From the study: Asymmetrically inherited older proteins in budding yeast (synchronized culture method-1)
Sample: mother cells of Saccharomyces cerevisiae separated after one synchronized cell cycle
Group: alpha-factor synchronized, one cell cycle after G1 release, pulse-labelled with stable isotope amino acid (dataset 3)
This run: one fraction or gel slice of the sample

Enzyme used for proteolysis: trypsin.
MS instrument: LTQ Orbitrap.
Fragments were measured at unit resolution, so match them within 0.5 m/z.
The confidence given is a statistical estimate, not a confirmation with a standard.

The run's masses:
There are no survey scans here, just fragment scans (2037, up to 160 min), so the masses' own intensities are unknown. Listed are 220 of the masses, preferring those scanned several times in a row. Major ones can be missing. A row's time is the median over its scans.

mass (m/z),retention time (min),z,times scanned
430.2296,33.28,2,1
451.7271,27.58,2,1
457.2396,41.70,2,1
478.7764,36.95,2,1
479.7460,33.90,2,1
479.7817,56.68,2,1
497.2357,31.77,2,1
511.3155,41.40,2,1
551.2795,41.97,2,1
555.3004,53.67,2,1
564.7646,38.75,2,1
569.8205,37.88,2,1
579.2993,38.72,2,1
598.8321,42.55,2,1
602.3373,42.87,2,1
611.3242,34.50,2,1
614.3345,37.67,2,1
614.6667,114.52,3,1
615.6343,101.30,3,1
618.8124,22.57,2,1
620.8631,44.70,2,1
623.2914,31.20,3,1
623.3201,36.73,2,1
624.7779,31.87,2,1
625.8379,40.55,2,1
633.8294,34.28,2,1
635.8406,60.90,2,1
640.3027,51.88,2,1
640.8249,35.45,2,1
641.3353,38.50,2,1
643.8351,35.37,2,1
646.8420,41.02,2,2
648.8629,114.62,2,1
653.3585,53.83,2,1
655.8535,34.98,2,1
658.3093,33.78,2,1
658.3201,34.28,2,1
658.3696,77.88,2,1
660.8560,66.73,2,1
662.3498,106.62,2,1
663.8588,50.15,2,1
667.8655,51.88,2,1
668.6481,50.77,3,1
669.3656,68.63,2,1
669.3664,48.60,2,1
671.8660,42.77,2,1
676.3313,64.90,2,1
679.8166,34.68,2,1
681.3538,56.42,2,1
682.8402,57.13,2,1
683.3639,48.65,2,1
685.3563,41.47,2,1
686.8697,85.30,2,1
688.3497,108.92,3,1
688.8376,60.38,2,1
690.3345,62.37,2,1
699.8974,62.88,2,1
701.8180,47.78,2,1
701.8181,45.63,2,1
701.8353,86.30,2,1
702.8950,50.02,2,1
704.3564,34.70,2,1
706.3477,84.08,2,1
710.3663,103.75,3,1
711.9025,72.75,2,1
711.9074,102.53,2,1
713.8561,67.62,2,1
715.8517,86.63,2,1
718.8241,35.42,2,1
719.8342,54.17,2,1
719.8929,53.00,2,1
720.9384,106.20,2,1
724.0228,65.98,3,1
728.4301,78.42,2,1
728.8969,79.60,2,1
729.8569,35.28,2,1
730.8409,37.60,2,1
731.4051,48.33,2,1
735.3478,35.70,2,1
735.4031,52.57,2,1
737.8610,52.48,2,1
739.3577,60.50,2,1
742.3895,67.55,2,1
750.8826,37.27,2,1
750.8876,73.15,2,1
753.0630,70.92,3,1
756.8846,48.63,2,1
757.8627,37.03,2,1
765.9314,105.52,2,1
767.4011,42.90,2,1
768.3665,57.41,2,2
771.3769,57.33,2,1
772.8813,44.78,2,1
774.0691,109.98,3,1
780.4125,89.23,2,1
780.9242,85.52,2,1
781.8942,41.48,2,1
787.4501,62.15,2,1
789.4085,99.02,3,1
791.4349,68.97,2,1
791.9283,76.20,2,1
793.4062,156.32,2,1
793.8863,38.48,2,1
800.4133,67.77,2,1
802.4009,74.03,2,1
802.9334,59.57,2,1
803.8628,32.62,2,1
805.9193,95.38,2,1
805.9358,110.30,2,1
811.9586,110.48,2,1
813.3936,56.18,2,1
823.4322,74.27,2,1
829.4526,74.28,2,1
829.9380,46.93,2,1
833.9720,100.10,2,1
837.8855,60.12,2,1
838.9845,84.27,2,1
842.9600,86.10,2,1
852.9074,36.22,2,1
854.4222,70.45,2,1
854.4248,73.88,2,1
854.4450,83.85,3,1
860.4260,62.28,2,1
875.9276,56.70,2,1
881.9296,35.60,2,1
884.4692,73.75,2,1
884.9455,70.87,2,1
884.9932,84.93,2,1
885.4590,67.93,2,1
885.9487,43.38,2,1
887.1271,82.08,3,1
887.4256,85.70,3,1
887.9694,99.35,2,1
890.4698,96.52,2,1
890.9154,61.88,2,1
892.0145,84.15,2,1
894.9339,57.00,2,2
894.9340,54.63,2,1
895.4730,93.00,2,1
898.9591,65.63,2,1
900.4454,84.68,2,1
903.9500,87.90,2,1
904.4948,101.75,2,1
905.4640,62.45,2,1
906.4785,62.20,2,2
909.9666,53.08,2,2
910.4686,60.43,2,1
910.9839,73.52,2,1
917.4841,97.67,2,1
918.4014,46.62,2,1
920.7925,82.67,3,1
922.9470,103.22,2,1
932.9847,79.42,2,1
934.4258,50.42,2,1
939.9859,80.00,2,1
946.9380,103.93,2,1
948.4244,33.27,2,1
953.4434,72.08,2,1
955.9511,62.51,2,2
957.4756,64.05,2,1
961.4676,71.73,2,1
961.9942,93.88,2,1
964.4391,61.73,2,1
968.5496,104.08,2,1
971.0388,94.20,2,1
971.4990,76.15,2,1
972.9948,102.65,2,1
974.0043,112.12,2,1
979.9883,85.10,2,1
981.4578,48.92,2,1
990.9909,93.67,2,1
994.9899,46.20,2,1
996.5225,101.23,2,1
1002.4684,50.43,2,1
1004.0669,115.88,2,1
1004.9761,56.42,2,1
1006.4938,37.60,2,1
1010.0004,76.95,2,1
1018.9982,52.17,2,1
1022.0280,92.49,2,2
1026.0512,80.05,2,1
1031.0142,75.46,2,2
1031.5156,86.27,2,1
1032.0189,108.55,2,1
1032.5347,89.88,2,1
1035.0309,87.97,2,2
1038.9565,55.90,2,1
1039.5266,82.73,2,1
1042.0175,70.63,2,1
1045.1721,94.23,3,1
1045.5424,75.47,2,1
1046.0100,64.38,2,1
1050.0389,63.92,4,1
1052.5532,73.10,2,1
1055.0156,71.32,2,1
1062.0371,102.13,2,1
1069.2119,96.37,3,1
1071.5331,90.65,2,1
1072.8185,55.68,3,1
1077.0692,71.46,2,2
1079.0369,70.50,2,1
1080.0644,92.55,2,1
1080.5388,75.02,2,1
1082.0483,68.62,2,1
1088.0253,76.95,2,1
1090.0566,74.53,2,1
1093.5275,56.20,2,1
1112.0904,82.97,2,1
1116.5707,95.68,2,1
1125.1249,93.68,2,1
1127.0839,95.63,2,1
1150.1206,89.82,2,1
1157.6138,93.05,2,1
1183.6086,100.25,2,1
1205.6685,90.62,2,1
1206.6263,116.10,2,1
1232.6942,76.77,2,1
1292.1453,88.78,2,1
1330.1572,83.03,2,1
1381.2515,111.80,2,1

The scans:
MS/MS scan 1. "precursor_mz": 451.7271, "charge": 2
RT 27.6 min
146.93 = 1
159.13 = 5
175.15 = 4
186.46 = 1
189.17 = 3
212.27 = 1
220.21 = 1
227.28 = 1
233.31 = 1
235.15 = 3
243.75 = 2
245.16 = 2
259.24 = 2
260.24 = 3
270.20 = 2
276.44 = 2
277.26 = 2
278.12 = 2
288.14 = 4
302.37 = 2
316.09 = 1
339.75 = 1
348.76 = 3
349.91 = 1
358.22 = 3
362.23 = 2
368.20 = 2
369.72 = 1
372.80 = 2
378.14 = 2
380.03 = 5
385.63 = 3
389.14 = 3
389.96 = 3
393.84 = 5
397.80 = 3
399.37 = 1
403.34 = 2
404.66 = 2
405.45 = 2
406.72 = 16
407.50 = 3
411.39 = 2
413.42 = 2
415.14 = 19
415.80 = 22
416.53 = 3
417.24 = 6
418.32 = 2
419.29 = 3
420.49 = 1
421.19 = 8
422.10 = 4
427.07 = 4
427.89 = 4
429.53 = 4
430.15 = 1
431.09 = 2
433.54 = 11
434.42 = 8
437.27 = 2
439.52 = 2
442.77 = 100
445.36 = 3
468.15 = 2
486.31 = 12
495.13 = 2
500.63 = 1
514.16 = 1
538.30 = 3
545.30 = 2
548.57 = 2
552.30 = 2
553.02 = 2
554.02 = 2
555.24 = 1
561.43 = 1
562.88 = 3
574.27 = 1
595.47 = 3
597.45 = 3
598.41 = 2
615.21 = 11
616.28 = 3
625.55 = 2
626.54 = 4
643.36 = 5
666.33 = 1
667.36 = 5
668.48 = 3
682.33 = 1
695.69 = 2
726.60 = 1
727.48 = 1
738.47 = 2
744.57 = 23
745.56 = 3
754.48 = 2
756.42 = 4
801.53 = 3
Best match: TGEEPELK
Confidence in the match: 99%
From: Phenylalanine--tRNA ligase beta subunit (FRS1, P15624)
Peak labels: 486.31 -> y4, 744.57 -> y6, 801.53 -> y7, 159.13 -> b2, 288.14 -> b3, 417.24 -> b4, 643.36 -> b6, 756.42 -> b7, 597.45 -> y5-H2O, 270.20 -> b3-H2O, 615.21 -> y5 or a6, 442.77 -> parent-H2O^2, 418.32 -> b4+i, 745.56 -> y6+i

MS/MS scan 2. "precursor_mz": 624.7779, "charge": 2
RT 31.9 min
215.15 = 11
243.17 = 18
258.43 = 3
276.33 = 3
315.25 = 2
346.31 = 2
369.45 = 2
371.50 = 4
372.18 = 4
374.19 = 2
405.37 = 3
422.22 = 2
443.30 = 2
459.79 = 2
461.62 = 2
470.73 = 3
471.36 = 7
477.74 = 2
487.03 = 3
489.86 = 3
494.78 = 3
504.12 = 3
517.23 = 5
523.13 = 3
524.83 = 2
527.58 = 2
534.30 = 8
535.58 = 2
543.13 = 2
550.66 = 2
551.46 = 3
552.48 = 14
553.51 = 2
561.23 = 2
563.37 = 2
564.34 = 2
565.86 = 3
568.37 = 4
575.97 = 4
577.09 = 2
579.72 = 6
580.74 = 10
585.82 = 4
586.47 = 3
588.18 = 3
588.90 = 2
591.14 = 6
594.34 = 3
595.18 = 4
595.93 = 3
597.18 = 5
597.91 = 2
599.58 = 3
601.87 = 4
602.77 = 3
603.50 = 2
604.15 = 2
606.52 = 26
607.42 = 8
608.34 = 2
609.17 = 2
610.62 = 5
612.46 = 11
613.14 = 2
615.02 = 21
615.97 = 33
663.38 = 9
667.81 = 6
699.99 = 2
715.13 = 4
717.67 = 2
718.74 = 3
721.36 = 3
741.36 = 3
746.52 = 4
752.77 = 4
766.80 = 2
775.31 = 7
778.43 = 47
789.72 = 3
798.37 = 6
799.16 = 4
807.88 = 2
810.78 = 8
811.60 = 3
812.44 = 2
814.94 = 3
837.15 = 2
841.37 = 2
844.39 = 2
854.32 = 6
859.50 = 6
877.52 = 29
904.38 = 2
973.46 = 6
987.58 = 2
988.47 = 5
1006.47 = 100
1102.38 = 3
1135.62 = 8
Best match: LEEVDEEEEK
Confidence in the match: 99%
From: ATP-dependent molecular chaperone HSP82 (HSP82, P02829)
Peak labels: 276.33 -> y2, 405.37 -> y3, 534.30 -> y4, 663.38 -> y5, 778.43 -> y6, 877.52 -> y7, 1006.47 -> y8, 1135.62 -> y9, 243.17 -> b2, 372.18 -> b3, 471.36 -> b4, 586.47 -> b5, 844.39 -> b7, 973.46 -> b8, 859.50 -> y7-H2O, 988.47 -> y8-H2O, 215.15 -> a2, 443.30 -> a4, 615.97 -> parent-H2O^2

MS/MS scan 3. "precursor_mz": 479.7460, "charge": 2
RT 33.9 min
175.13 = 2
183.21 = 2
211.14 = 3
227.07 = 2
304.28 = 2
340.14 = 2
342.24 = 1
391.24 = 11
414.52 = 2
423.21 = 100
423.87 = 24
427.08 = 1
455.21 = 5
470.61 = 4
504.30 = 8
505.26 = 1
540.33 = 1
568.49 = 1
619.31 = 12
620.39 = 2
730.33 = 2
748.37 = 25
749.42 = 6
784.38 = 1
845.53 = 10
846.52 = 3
Best match: LPEDISER
Confidence in the match: 99%
From: Uracil phosphoribosyltransferase (FUR1, P18562)
Peak labels: 175.13 -> y1, 391.24 -> y3, 504.30 -> y4, 619.31 -> y5, 748.37 -> y6, 845.53 -> y7, 423.21 -> y7^2, 211.14 -> b2, 340.14 -> b3, 455.21 -> b4, 784.38 -> b7, 730.33 -> y6-H2O, 183.21 -> a2, 470.61 -> parent-H2O^2, 505.26 -> y4+i, 620.39 -> y5+i, 749.42 -> y6+i, 846.52 -> y7+i

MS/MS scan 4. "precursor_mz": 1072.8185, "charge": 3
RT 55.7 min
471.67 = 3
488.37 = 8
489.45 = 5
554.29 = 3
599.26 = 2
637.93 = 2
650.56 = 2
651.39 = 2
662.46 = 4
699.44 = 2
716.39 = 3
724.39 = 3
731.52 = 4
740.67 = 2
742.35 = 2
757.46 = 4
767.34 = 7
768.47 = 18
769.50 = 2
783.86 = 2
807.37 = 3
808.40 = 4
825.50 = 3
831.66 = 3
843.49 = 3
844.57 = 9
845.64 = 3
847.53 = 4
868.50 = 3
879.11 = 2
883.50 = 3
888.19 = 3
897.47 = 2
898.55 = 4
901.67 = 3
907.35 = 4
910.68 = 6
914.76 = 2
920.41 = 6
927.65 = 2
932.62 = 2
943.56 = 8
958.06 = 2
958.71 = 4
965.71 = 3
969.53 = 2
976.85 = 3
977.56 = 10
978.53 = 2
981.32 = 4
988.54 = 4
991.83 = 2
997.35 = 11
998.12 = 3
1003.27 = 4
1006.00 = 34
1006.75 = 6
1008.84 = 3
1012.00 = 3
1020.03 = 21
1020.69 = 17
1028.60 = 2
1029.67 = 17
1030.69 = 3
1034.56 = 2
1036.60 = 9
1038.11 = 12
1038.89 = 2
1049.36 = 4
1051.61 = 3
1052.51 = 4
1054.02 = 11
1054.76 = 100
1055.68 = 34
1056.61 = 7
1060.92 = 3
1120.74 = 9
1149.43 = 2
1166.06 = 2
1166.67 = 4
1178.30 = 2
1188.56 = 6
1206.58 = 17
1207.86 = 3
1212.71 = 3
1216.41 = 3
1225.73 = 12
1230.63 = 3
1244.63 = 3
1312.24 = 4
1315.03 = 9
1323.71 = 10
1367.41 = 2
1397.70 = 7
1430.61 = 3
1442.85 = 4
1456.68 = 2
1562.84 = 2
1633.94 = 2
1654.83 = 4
Best match: QEGQQPVTSQEGQSVADQIGATGYYEC[+57.0215]SAK
Confidence in the match: 90%
From: GTP-binding protein RHO1 (RHO1, P06780)
Peak labels: 757.46 -> y6, 920.41 -> y7, 977.56 -> y8, 1206.58 -> y11, 1562.84 -> y14, 1225.73 -> y23^2, 1323.71 -> y25^2, 767.34 -> b7, 868.50 -> b8, 1212.71 -> b11, 1397.70 -> b13, 1654.83 -> b16, 1006.00 -> b19^2, 1120.74 -> b22^2, 1188.56 -> y11-H2O, 997.35 -> b19-H2O^2, 1315.03 -> y25-H2O^2 or y25-NH3^2, 978.53 -> y8+i

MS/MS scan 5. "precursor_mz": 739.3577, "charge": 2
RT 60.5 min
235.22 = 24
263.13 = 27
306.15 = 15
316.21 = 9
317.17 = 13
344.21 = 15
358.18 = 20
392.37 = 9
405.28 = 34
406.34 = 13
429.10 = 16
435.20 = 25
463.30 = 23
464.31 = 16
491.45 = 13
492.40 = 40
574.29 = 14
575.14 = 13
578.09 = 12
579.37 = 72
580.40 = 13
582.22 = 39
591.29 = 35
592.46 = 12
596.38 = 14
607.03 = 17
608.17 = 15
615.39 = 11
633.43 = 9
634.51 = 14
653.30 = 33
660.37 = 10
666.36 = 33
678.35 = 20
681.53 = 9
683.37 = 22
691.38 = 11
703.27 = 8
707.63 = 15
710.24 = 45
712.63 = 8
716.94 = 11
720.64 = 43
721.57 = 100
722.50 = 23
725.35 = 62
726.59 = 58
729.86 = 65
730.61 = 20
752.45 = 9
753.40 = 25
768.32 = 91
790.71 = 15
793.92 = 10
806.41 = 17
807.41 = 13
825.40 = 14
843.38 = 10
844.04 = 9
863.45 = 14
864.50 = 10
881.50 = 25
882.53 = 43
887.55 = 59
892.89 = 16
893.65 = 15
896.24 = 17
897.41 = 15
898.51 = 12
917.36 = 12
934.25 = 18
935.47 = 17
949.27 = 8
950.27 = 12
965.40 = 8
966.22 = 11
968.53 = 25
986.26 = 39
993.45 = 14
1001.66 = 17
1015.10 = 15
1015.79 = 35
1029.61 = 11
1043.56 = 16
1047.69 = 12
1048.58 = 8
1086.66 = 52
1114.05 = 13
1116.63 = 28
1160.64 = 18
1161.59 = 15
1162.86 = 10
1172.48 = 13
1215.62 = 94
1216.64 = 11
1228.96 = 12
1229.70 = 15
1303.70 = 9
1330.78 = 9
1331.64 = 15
Best match: no confident match

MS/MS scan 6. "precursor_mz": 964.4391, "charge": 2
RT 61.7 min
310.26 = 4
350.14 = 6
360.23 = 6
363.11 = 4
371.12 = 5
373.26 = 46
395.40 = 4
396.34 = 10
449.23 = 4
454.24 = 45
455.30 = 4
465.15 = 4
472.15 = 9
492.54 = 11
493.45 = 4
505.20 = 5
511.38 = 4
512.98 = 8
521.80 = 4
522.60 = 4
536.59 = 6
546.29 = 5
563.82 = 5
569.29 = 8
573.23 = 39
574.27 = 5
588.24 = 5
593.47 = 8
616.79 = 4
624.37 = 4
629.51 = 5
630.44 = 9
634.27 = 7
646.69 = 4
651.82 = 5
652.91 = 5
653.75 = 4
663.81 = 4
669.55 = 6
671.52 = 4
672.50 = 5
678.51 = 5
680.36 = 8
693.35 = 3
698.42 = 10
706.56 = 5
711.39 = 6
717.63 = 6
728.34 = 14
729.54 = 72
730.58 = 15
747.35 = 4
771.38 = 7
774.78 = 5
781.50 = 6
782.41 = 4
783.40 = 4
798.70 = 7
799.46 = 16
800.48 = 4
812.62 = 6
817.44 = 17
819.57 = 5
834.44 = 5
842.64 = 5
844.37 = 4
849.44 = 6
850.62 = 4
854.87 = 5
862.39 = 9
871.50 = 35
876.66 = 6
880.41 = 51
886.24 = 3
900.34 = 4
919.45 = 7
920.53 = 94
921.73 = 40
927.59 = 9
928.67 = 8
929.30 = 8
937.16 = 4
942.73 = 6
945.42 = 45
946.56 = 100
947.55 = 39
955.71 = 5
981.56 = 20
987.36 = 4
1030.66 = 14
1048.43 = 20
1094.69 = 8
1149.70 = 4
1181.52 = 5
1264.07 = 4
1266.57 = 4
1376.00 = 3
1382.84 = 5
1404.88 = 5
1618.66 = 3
Best match: GEPFDSNSITPGTEFMAK
Confidence in the match: 90%
From: 5'-3' exoribonuclease 1 (XRN1, P22147)
Peak labels: 880.41 -> y8, 981.56 -> y9, 1094.69 -> y10, 1181.52 -> y11, 871.50 -> y16^2, 546.29 -> b5, 747.35 -> b7, 834.44 -> b8, 1048.43 -> b10, 817.44 -> b8-NH3, 929.30 -> b9-H2O, 1030.66 -> b10-H2O, 862.39 -> y8-H2O or y16-H2O^2

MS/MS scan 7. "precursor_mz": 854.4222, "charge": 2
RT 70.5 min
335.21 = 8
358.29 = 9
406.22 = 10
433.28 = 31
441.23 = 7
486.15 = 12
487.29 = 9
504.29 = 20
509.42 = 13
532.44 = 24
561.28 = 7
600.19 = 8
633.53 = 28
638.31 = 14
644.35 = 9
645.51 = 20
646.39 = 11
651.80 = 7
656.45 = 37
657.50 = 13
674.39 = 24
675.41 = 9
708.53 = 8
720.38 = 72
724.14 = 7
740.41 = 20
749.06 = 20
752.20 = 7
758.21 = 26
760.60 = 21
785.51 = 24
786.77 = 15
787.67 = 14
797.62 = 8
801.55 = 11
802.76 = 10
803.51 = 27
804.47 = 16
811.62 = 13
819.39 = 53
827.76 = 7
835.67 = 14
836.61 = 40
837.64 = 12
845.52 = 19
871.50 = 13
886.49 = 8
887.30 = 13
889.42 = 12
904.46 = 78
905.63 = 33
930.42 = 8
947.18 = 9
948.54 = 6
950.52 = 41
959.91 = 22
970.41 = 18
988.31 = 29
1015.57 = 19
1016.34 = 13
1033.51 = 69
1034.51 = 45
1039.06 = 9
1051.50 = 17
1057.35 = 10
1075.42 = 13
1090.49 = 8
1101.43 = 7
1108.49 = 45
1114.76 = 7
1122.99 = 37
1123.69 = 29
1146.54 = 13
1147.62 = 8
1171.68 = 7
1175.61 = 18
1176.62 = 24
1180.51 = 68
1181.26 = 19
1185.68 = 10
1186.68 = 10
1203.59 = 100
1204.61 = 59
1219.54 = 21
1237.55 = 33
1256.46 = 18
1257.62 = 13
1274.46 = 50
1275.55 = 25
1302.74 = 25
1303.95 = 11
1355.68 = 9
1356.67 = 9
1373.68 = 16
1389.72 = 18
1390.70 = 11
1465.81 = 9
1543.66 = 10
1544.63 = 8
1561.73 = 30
Best match: IEDIEGTMVSNLAGMK
Confidence in the match: 99%
From: Glucose-6-phosphate 1-epimerase (YMR099C, Q03161)
Peak labels: 335.21 -> y3, 406.22 -> y4, 720.38 -> y7, 819.39 -> y8, 950.52 -> y9, 1051.50 -> y10, 1108.49 -> y11, 1237.55 -> y12, 1465.81 -> y14, 358.29 -> b3, 600.19 -> b5, 758.21 -> b7, 889.42 -> b8, 1075.42 -> b10, 1302.74 -> b12, 1373.68 -> b13, 1561.73 -> b15, 1090.49 -> y11-H2O, 1219.54 -> y12-H2O, 740.41 -> b7-H2O, 970.41 -> b9-H2O, 1171.68 -> b11-H2O, 1355.68 -> b13-H2O, 1543.66 -> b15-H2O, 845.52 -> parent-H2O^2, 1544.63 -> b15-H2O+i

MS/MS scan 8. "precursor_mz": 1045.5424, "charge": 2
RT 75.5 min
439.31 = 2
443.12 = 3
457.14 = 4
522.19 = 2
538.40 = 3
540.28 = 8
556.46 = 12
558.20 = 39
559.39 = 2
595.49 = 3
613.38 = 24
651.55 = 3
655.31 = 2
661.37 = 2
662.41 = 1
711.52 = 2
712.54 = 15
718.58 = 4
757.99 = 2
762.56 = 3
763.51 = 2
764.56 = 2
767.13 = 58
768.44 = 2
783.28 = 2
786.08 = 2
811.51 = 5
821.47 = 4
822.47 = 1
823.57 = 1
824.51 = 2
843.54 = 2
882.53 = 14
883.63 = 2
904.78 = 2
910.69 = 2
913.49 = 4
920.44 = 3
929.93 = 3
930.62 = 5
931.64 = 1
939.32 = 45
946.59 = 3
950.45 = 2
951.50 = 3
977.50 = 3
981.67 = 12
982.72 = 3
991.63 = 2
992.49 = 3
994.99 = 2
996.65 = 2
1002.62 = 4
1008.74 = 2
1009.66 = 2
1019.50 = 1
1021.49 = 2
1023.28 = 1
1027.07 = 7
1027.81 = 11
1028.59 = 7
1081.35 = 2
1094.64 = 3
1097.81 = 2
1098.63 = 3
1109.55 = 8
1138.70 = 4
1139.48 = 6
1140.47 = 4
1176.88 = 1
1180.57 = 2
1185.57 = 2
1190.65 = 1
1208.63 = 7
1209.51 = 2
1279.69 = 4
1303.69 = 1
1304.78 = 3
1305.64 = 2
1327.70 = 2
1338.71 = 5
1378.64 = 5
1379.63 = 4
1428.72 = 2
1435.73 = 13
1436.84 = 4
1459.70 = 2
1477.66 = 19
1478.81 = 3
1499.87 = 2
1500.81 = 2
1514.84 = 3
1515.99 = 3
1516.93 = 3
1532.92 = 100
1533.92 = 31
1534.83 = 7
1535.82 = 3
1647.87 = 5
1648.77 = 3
Best match: TPEDDPPPFIVAVVGPPGTGK
Confidence in the match: 99%
From: Ribosome biogenesis protein BMS1 (BMS1, Q08965)
Peak labels: 556.46 -> y6, 613.38 -> y7, 712.54 -> y8, 811.51 -> y9, 882.53 -> y10, 981.67 -> y11, 1094.64 -> y12, 1338.71 -> y14, 1435.73 -> y15, 1532.92 -> y16, 767.13 -> y16^2, 1647.87 -> y17, 824.51 -> y17^2, 443.12 -> b4, 558.20 -> b5, 996.65 -> b9, 1109.55 -> b10, 1208.63 -> b11, 1279.69 -> b12, 1378.64 -> b13, 1477.66 -> b14, 538.40 -> y6-H2O, 1514.84 -> y16-H2O, 1515.99 -> y16-NH3, 540.28 -> b5-H2O, 821.47 -> a8, 1180.57 -> a11, 559.39 -> b5+i, 883.63 -> y10+i, 982.72 -> y11+i, 1209.51 -> b11+i, 1379.63 -> b13+i, 1436.84 -> y15+i, 1478.81 -> b14+i, 1533.92 -> y16+i, 1648.77 -> y17+i

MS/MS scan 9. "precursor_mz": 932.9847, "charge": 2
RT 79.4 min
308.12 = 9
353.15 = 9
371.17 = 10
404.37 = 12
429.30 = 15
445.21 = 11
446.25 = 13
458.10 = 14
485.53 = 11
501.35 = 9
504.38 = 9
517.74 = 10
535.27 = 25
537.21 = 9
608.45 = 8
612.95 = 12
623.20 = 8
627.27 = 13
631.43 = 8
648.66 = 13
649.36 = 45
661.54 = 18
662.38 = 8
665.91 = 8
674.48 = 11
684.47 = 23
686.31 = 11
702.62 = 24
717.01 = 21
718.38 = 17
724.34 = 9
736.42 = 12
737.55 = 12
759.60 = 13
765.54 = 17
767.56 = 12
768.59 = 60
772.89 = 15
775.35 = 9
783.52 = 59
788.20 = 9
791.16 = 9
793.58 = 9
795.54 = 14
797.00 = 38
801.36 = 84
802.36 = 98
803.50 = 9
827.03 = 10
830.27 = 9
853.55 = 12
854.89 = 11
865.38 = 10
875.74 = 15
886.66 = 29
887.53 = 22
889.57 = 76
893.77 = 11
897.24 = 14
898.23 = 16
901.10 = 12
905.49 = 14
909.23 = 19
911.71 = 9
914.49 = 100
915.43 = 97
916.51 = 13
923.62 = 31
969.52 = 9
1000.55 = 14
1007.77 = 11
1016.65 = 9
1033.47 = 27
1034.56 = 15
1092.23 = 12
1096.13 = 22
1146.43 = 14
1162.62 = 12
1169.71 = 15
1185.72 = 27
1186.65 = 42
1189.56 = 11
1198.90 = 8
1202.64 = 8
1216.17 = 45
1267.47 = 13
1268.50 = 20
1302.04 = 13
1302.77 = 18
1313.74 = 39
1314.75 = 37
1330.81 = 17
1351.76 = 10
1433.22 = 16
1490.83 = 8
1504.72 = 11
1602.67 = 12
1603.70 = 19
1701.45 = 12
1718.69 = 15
Best match: YGITLQPLFITC[+57.0215]DPAR
Confidence in the match: 90%
From: Protein SCO1, mitochondrial (SCO1, P23833)
Peak labels: 458.10 -> y4, 1189.56 -> y10, 886.66 -> b8, 1033.47 -> b9, 1504.72 -> b13-H2O, 923.62 -> parent-H2O^2, 1034.56 -> b9+i

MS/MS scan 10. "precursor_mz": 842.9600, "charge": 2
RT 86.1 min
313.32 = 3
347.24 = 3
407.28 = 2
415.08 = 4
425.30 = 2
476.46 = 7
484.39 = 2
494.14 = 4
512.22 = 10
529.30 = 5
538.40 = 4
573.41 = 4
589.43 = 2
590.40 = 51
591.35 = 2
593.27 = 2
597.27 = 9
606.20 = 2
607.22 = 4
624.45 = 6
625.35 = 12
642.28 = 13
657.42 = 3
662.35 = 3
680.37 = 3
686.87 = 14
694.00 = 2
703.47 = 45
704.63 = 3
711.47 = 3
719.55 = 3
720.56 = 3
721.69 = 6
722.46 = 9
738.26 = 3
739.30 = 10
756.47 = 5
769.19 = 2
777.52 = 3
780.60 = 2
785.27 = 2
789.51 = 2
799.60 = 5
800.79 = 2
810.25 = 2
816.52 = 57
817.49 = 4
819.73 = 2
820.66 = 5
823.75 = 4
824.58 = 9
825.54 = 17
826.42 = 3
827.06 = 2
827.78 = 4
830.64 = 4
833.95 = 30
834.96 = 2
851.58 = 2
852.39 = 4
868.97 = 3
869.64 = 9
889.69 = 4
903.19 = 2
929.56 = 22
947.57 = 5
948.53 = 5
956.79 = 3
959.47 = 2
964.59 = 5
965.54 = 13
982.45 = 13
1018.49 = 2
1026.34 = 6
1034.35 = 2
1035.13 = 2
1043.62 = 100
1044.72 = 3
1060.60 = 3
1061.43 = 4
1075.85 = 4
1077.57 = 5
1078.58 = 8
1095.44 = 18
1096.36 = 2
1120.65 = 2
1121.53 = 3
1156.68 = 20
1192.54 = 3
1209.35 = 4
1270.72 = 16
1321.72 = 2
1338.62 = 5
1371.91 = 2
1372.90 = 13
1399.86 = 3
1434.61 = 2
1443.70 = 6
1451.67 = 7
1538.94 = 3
Best match: IGDENINLLINELSK
Confidence in the match: 99%
From: eIF-2-alpha kinase activator GCN1 (GCN1, P33892)
Peak labels: 347.24 -> y3, 476.46 -> y4, 590.40 -> y5, 703.47 -> y6, 816.52 -> y7, 929.56 -> y8, 1043.62 -> y9, 1156.68 -> y10, 1270.72 -> y11, 1399.86 -> y12, 415.08 -> b4, 529.30 -> b5, 642.28 -> b6, 756.47 -> b7, 869.64 -> b8, 982.45 -> b9, 1095.44 -> b10, 1338.62 -> b12, 1451.67 -> b13, 1538.94 -> b14, 512.22 -> b5-NH3, 625.35 -> b6-NH3, 738.26 -> b7-H2O, 739.30 -> b7-NH3, 852.39 -> b8-NH3, 964.59 -> b9-H2O, 965.54 -> b9-NH3, 1077.57 -> b10-H2O, 1078.58 -> b10-NH3, 1192.54 -> b11-NH3, 1321.72 -> b12-NH3, 833.95 -> parent-H2O^2, 591.35 -> y5+i, 704.63 -> y6+i, 817.49 -> y7+i, 1044.72 -> y9+i, 1096.36 -> b10+i

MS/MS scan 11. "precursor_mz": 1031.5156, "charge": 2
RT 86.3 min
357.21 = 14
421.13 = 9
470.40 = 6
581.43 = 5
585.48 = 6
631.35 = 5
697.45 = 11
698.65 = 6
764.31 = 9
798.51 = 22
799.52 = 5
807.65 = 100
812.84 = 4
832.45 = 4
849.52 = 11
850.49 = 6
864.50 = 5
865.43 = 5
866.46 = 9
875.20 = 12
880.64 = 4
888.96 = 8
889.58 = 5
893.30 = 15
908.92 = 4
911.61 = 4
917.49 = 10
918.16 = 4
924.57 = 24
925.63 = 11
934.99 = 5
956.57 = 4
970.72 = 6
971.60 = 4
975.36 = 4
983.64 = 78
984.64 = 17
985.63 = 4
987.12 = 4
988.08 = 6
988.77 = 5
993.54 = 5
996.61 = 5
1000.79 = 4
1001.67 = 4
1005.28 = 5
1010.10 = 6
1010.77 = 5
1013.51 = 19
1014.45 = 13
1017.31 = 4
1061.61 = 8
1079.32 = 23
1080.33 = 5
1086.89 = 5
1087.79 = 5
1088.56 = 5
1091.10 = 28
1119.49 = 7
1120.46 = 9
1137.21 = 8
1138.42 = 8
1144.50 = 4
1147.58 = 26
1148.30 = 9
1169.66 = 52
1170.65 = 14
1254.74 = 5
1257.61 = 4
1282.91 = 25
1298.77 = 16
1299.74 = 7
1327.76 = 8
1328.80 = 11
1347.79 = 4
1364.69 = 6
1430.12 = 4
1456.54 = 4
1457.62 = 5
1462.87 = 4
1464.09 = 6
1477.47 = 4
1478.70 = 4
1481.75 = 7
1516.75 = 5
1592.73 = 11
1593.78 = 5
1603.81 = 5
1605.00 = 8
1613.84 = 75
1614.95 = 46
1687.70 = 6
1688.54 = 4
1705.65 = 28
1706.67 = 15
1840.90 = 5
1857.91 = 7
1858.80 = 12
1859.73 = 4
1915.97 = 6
Best match: VEGYPSMEWPTSLDIPLK
Confidence in the match: 99%
From: RNA polymerase-associated protein CTR9 (CTR9, P89105)
Peak labels: 357.21 -> y3, 470.40 -> y4, 983.64 -> y9, 1169.66 -> y10, 1298.77 -> y11, 1516.75 -> y13, 1613.84 -> y14, 807.65 -> y14^2, 888.96 -> y15^2, 917.49 -> y16^2, 764.31 -> b7, 893.30 -> b8, 1079.32 -> b9, 1364.69 -> b12, 1477.47 -> b13, 1592.73 -> b14, 1705.65 -> b15, 1915.97 -> b17, 798.51 -> y14-H2O^2, 875.20 -> b8-H2O, 1061.61 -> b9-H2O, 1687.70 -> b15-H2O, 421.13 -> a4, 865.43 -> a8, 984.64 -> y9+i, 1080.33 -> b9+i, 1170.65 -> y10+i, 1299.74 -> y11+i, 1593.78 -> b14+i, 1614.95 -> y14+i, 1688.54 -> b15-H2O+i, 1706.67 -> b15+i

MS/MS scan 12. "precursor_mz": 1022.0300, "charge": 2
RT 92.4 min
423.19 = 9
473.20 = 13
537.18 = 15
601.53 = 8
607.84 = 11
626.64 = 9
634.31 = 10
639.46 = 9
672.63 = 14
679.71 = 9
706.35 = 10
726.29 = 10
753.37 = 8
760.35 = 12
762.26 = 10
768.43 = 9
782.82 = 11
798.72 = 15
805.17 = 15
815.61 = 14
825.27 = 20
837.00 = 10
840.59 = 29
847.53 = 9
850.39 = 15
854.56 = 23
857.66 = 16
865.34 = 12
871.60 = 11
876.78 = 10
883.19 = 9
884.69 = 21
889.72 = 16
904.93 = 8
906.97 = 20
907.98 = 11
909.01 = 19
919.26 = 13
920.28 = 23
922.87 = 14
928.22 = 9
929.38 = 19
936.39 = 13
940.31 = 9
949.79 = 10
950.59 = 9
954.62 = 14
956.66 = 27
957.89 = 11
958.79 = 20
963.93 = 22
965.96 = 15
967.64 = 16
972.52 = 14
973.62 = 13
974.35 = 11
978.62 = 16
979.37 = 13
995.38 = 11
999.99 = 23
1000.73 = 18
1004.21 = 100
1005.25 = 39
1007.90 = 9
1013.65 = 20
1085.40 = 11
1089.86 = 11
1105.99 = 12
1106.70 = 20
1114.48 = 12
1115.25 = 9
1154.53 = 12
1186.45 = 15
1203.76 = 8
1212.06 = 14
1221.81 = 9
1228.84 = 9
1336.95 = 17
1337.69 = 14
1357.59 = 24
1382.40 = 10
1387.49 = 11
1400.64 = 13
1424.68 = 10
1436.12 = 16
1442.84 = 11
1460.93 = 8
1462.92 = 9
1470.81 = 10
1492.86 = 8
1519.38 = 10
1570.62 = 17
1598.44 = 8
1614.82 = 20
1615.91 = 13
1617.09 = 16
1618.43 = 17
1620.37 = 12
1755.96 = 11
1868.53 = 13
Best match: LIILDEADAMTNAAQNALR
Confidence in the match: 99%
From: Replication factor C subunit 3 (RFC3, P38629)
Peak labels: 601.53 -> y5, 672.63 -> y6, 857.66 -> y8, 958.79 -> y9, 1089.86 -> y10, 768.43 -> b7, 954.62 -> b9, 1442.84 -> b14, 1755.96 -> b17, 840.59 -> y8-NH3

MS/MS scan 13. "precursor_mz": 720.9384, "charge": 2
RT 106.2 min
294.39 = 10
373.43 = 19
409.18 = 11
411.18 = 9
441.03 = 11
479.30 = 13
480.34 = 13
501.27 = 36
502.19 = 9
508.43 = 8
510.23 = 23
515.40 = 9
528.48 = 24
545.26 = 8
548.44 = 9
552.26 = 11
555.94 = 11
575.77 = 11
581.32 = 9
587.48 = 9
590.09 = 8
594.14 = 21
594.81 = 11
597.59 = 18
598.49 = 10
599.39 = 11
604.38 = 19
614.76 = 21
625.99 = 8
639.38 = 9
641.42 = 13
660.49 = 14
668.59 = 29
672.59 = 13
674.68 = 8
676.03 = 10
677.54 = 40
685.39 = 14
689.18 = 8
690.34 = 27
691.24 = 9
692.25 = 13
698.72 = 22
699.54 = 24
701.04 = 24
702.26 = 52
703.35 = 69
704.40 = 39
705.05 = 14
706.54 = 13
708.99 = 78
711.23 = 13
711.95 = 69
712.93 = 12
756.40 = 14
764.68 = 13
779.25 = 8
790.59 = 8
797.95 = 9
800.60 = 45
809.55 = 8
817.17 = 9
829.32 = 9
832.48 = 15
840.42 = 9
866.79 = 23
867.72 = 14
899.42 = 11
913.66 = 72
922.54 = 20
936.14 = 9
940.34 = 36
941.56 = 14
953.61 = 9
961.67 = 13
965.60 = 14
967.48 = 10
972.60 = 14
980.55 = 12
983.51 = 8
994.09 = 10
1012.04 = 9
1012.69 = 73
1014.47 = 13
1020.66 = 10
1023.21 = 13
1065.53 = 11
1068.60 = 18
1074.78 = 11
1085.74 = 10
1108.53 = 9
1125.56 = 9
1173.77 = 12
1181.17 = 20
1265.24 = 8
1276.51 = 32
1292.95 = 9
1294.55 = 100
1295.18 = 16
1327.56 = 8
Best match: IDTVVLDALQLLK
Confidence in the match: 99%
From: Adenylyl cyclase-associated protein (SRV2, P17555)
Peak labels: 373.43 -> y3, 501.27 -> y4, 685.39 -> y6, 800.60 -> y7, 913.66 -> y8, 1012.69 -> y9, 528.48 -> b5, 641.42 -> b6, 756.40 -> b7, 1068.60 -> b10, 411.18 -> b4-H2O, 510.23 -> b5-H2O, 809.55 -> b8-H2O, 922.54 -> b9-H2O, 711.95 -> parent-H2O^2, 502.19 -> y4+i

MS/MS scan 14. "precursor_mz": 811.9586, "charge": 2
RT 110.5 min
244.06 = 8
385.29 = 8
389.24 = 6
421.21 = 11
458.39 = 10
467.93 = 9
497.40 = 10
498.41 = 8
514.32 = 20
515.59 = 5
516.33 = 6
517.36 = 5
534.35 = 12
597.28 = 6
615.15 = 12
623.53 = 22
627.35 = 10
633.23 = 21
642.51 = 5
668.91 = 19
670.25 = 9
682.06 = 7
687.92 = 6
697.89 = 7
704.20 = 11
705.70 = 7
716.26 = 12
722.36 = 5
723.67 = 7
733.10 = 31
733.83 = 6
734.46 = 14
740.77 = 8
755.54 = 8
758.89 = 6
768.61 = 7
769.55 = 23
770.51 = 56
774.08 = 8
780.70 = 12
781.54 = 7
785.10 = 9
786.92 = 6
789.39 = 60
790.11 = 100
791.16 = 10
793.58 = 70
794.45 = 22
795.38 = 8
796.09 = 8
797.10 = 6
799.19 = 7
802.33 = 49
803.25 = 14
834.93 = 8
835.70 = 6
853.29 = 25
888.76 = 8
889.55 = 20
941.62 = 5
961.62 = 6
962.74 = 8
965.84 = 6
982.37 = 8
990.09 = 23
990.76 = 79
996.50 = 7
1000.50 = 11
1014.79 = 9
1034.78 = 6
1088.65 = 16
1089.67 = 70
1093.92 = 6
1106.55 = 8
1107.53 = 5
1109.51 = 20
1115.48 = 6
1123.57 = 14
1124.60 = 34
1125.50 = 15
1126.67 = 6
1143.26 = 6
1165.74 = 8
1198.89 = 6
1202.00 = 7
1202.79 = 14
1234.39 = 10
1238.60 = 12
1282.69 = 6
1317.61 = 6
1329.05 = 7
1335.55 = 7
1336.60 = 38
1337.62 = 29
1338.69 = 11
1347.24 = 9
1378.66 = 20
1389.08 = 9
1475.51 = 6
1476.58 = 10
Best match: IGVADAINELLEPIR
Confidence in the match: 90%
From: Tyrosine--tRNA ligase, cytoplasmic (TYS1, P36421)
Peak labels: 385.29 -> y3, 514.32 -> y4, 627.35 -> y5, 1282.69 -> y11, 755.54 -> y14^2, 996.50 -> b10, 1109.51 -> b11, 1238.60 -> b12, 722.36 -> y6-H2O, 1317.61 -> b13-H2O

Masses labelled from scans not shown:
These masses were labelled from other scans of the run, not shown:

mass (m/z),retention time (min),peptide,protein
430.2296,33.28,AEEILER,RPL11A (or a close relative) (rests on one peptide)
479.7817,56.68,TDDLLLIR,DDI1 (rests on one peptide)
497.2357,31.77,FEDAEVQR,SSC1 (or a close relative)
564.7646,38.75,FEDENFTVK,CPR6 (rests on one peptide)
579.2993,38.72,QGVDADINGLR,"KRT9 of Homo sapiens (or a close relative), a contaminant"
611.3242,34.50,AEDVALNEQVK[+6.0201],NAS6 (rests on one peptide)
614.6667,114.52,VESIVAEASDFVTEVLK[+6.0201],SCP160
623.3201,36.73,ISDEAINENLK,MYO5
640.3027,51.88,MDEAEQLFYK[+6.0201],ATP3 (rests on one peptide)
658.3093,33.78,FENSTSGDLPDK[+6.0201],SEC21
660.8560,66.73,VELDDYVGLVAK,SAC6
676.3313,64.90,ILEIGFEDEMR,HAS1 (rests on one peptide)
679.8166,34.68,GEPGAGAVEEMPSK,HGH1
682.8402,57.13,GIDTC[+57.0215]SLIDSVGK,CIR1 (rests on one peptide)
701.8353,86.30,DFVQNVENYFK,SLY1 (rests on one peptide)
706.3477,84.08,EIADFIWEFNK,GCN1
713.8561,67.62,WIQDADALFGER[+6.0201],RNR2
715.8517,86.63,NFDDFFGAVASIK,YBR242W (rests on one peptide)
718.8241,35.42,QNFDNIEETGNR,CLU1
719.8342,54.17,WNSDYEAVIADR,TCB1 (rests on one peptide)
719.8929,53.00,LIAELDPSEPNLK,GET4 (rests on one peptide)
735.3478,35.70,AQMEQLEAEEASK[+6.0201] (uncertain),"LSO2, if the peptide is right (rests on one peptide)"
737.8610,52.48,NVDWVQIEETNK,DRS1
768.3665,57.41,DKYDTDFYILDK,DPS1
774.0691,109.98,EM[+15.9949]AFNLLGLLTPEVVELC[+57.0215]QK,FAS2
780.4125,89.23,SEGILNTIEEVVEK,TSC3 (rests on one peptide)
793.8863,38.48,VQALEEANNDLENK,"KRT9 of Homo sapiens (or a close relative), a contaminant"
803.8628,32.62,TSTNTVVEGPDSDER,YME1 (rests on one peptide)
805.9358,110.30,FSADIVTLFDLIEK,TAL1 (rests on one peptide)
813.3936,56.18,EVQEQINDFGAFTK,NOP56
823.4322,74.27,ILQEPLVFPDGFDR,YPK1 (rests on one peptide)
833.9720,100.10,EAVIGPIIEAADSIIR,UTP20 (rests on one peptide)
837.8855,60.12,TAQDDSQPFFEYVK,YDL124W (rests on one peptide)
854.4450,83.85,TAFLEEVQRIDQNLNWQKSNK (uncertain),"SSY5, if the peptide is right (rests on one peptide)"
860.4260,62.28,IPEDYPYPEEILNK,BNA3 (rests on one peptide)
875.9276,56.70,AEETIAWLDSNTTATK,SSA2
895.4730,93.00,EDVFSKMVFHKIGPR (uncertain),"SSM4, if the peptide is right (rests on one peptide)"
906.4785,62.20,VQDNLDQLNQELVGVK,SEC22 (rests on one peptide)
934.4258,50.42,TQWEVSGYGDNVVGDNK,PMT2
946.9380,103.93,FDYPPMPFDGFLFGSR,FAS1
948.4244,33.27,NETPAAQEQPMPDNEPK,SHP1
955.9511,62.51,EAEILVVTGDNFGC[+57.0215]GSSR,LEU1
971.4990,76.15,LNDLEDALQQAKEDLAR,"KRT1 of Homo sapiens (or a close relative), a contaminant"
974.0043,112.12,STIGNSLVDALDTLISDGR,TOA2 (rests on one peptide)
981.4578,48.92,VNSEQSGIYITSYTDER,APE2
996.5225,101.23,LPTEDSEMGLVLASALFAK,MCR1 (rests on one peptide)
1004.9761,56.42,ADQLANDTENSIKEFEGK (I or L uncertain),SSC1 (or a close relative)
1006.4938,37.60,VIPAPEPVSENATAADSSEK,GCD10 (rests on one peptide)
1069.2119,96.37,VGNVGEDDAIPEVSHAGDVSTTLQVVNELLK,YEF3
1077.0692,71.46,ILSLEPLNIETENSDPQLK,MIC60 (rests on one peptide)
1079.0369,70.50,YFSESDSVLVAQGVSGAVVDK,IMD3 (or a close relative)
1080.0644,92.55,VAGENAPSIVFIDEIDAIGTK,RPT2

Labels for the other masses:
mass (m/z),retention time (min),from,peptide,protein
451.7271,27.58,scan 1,TGEEPELK,FRS1
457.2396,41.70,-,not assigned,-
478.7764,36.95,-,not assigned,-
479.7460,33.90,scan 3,LPEDISER,FUR1
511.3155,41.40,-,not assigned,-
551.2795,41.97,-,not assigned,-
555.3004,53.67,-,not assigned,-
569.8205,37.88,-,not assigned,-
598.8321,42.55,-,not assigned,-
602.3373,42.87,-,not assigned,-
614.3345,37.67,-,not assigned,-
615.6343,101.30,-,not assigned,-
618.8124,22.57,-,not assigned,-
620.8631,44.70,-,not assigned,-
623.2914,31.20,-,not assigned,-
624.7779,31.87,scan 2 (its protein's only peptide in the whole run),LEEVDEEEEK,HSP82 (rests on one peptide)
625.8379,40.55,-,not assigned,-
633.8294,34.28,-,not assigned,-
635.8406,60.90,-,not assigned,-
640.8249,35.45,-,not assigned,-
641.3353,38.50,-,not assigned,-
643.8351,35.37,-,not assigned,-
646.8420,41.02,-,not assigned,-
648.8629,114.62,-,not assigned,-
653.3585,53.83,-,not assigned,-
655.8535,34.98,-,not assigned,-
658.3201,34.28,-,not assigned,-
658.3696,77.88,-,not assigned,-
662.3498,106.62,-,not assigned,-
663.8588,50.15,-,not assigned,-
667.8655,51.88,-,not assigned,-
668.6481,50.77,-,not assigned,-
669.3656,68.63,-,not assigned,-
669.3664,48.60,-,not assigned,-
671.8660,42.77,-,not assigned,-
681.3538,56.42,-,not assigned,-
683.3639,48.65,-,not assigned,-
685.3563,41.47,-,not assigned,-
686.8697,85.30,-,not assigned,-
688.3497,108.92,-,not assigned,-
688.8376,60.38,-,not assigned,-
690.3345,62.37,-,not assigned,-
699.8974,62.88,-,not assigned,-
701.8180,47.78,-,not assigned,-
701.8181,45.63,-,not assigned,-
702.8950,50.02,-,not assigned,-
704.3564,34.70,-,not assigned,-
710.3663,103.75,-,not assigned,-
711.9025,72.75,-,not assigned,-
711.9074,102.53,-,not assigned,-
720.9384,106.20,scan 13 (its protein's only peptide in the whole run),IDTVVLDALQLLK,SRV2 (rests on one peptide)
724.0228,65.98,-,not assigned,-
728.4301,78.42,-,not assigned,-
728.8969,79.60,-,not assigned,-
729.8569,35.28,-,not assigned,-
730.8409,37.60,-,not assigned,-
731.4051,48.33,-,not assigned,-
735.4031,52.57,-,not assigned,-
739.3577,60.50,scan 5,not assigned,-
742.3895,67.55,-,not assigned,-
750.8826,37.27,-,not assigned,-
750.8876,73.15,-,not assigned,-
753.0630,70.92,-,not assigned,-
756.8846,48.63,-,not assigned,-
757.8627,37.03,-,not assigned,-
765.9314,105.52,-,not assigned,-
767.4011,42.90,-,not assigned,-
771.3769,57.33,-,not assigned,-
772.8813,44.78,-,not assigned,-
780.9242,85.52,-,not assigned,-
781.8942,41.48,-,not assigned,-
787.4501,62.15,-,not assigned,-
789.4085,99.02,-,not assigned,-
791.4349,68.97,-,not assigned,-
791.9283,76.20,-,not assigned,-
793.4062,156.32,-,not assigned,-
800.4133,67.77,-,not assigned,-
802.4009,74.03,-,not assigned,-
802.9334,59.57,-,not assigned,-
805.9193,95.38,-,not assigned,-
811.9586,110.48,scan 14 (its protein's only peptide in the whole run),IGVADAINELLEPIR,TYS1 (rests on one peptide)
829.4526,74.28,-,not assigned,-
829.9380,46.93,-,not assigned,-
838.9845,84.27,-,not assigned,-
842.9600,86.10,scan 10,IGDENINLLINELSK,GCN1
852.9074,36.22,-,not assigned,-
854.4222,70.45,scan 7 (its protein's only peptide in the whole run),IEDIEGTMVSNLAGMK,YMR099C (rests on one peptide)
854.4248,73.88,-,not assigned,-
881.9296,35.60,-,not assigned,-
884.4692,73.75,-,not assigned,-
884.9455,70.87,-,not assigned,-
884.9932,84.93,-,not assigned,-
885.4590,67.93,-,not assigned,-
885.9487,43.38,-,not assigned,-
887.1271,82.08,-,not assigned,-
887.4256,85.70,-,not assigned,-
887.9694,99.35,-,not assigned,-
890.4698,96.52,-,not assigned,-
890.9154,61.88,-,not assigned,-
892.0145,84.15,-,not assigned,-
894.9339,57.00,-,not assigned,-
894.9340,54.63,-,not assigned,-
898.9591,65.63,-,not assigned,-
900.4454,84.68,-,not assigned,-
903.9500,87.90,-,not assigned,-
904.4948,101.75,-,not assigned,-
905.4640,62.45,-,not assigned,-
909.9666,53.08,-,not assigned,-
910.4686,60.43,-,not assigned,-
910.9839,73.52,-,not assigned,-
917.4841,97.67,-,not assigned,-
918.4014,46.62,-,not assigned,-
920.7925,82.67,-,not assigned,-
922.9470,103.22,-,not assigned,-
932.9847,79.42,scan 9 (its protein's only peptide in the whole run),YGITLQPLFITC[+57.0215]DPAR,SCO1 (rests on one peptide)
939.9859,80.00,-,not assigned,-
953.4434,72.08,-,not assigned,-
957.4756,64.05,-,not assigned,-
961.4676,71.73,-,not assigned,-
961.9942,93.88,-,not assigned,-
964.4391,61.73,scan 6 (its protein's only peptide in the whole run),GEPFDSNSITPGTEFMAK,XRN1 (rests on one peptide)
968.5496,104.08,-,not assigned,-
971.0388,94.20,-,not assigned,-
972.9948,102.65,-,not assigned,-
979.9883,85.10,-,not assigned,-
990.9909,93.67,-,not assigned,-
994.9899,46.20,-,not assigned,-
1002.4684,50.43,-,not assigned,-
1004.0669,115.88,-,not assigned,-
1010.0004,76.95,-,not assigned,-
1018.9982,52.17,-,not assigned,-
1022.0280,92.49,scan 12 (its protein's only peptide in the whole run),LIILDEADAMTNAAQNALR,RFC3 (rests on one peptide)
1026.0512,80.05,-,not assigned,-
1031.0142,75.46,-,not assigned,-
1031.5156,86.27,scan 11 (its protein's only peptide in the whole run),VEGYPSMEWPTSLDIPLK,CTR9 (rests on one peptide)
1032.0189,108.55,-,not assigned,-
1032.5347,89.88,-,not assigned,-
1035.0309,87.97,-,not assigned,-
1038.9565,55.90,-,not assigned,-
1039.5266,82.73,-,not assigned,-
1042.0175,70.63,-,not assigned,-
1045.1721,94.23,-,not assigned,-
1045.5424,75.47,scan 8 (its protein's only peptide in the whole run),TPEDDPPPFIVAVVGPPGTGK,BMS1 (rests on one peptide)
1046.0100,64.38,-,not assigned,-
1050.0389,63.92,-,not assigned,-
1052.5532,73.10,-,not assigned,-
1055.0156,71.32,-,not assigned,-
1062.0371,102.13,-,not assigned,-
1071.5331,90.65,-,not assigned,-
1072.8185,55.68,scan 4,QEGQQPVTSQEGQSVADQIGATGYYEC[+57.0215]SAK,RHO1
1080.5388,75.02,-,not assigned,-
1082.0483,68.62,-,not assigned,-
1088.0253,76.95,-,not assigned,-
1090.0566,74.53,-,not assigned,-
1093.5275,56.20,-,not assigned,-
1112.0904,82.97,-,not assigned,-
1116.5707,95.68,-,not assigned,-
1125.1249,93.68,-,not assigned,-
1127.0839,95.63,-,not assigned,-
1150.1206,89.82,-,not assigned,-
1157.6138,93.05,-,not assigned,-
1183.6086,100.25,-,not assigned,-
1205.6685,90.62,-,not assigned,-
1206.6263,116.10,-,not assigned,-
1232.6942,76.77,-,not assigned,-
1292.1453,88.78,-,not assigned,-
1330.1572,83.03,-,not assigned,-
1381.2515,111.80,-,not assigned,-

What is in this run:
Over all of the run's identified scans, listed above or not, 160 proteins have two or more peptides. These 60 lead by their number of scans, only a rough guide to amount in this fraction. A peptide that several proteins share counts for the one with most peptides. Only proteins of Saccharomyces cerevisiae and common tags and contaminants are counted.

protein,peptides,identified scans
"Pyruvate kinase 1 (CDC19, P00549)",4,58
"Pyruvate decarboxylase isozyme 1 (PDC1, P06169)",4,33
"Ribosome-associated molecular chaperone SSB2 (SSB2, P40150) (or a close relative)",6,26
"Heat shock protein SSA2 (SSA2, P10592)",9,23
"Peroxiredoxin AHP1 (AHP1, P38013)",2,21
"Keratin, type II cytoskeletal 1 (KRT1, P04264, Homo sapiens), a common contaminant",5,20
"Large ribosomal subunit protein uL4B (RPL4B, P49626) (or a close relative)",2,18
"Phosphoglycerate mutase 1 (GPM1, P00950)",2,17
"Elongation factor 3A (YEF3, P16521)",6,16
"Phosphoglycerate kinase (PGK1, P00560)",4,15
"ATP-dependent molecular chaperone HSC82 (HSC82, P15108) (or a close relative)",8,14
"Elongation factor 2 (EFT1, P32324)",7,13
"Heat shock protein homolog SSE1 (SSE1, P32589)",5,13
"Enolase 2 (ENO2, P00925)",4,12
"Fructose-bisphosphate aldolase (FBA1, P14540)",2,11
"Protein disulfide-isomerase (PDI1, P17967)",5,9
"Hexokinase-2 (HXK2, P04807)",3,8
"Inosine-5'-monophosphate dehydrogenase 3 (IMD3, P50095)",5,7
"Heat shock protein SSA1 (SSA1, P10591)",3,7
"V-type proton ATPase subunit B (VMA2, P16140)",3,7
"Large ribosomal subunit protein eL22A (RPL22A, P05749)",2,7
"Small ribosomal subunit protein eS19A (RPS19A, P07280) (or a close relative)",2,7
"Keratin, type II cytoskeletal 2 epidermal (KRT2, P35908, Homo sapiens), a common contaminant",2,7
"Plasma membrane ATPase 1 (PMA1, P05030)",5,6
"Heat shock protein 104 (HSP104, P31539)",5,6
"Fatty acid synthase subunit beta (FAS1, P07149)",5,6
"Protein SCP160 (SCP160, P06105)",4,6
"ATP-dependent 6-phosphofructokinase subunit alpha (PFK1, P16861)",3,6
"Aspartate--tRNA ligase, cytoplasmic (DPS1, P04802)",3,6
"Cell division control protein 48 (CDC48, P25694)",3,6
"Small ribosomal subunit protein uS3 (RPS3, P05750)",2,6
"eIF-2-alpha kinase activator GCN1 (GCN1, P33892)",5,5
"Ribonucleoside-diphosphate reductase small chain 1 (RNR2, P09938)",4,5
"Ubiquitin-activating enzyme E1 1 (UBA1, P22515)",3,5
"Actin (ACT1, P60010)",3,5
"Glutamine--fructose-6-phosphate aminotransferase [isomerizing] (GFA1, P14742)",3,5
"Cystathionine beta-synthase (CYS4, P32582)",2,5
"Inositol-3-phosphate synthase (INO1, P11986)",2,5
"NADPH dehydrogenase 2 (OYE2, Q03558)",4,4
"ATP-dependent 6-phosphofructokinase subunit beta (PFK2, P16862)",4,4
"Eukaryotic translation initiation factor 4B (TIF3, P34167)",4,4
"Clathrin heavy chain (CHC1, P22137)",4,4
"Multifunctional protein URA2 (URA2, P07259)",4,4
"Heat shock protein STI1 (STI1, P15705)",4,4
"Import motor subunit, mitochondrial (SSC1, P0CS90)",4,4
"Serine--tRNA ligase, cytoplasmic (SES1, P07284)",4,4
"Putative proline--tRNA ligase YHR020W (YHR020W, P38708)",3,4
"Aminopeptidase 2, mitochondrial (APE2, P32454)",3,4
"26S proteasome regulatory subunit 4 homolog (RPT2, P40327)",3,4
"V-type proton ATPase catalytic subunit A (VMA1, P17255)",3,4
"Fatty acid synthase subunit alpha (FAS2, P19097)",2,4
"ATP-dependent RNA helicase eIF4A (TIF1, P10081)",2,4
"Phosphomannomutase (SEC53, P07283)",2,4
"Adenosine kinase (ADO1, P47143)",2,4
"Glucose-6-phosphate isomerase (PGI1, P12709)",2,4
"Isocitrate dehydrogenase [NAD] subunit 1, mitochondrial (IDH1, P28834)",3,3
"Glutamine--tRNA ligase (GLN4, P13188)",3,3
"Inorganic pyrophosphatase (IPP1, P00817)",3,3
"Midasin (MDN1, Q12019)",3,3
"Deoxyhypusine synthase (DYS1, P38791)",3,3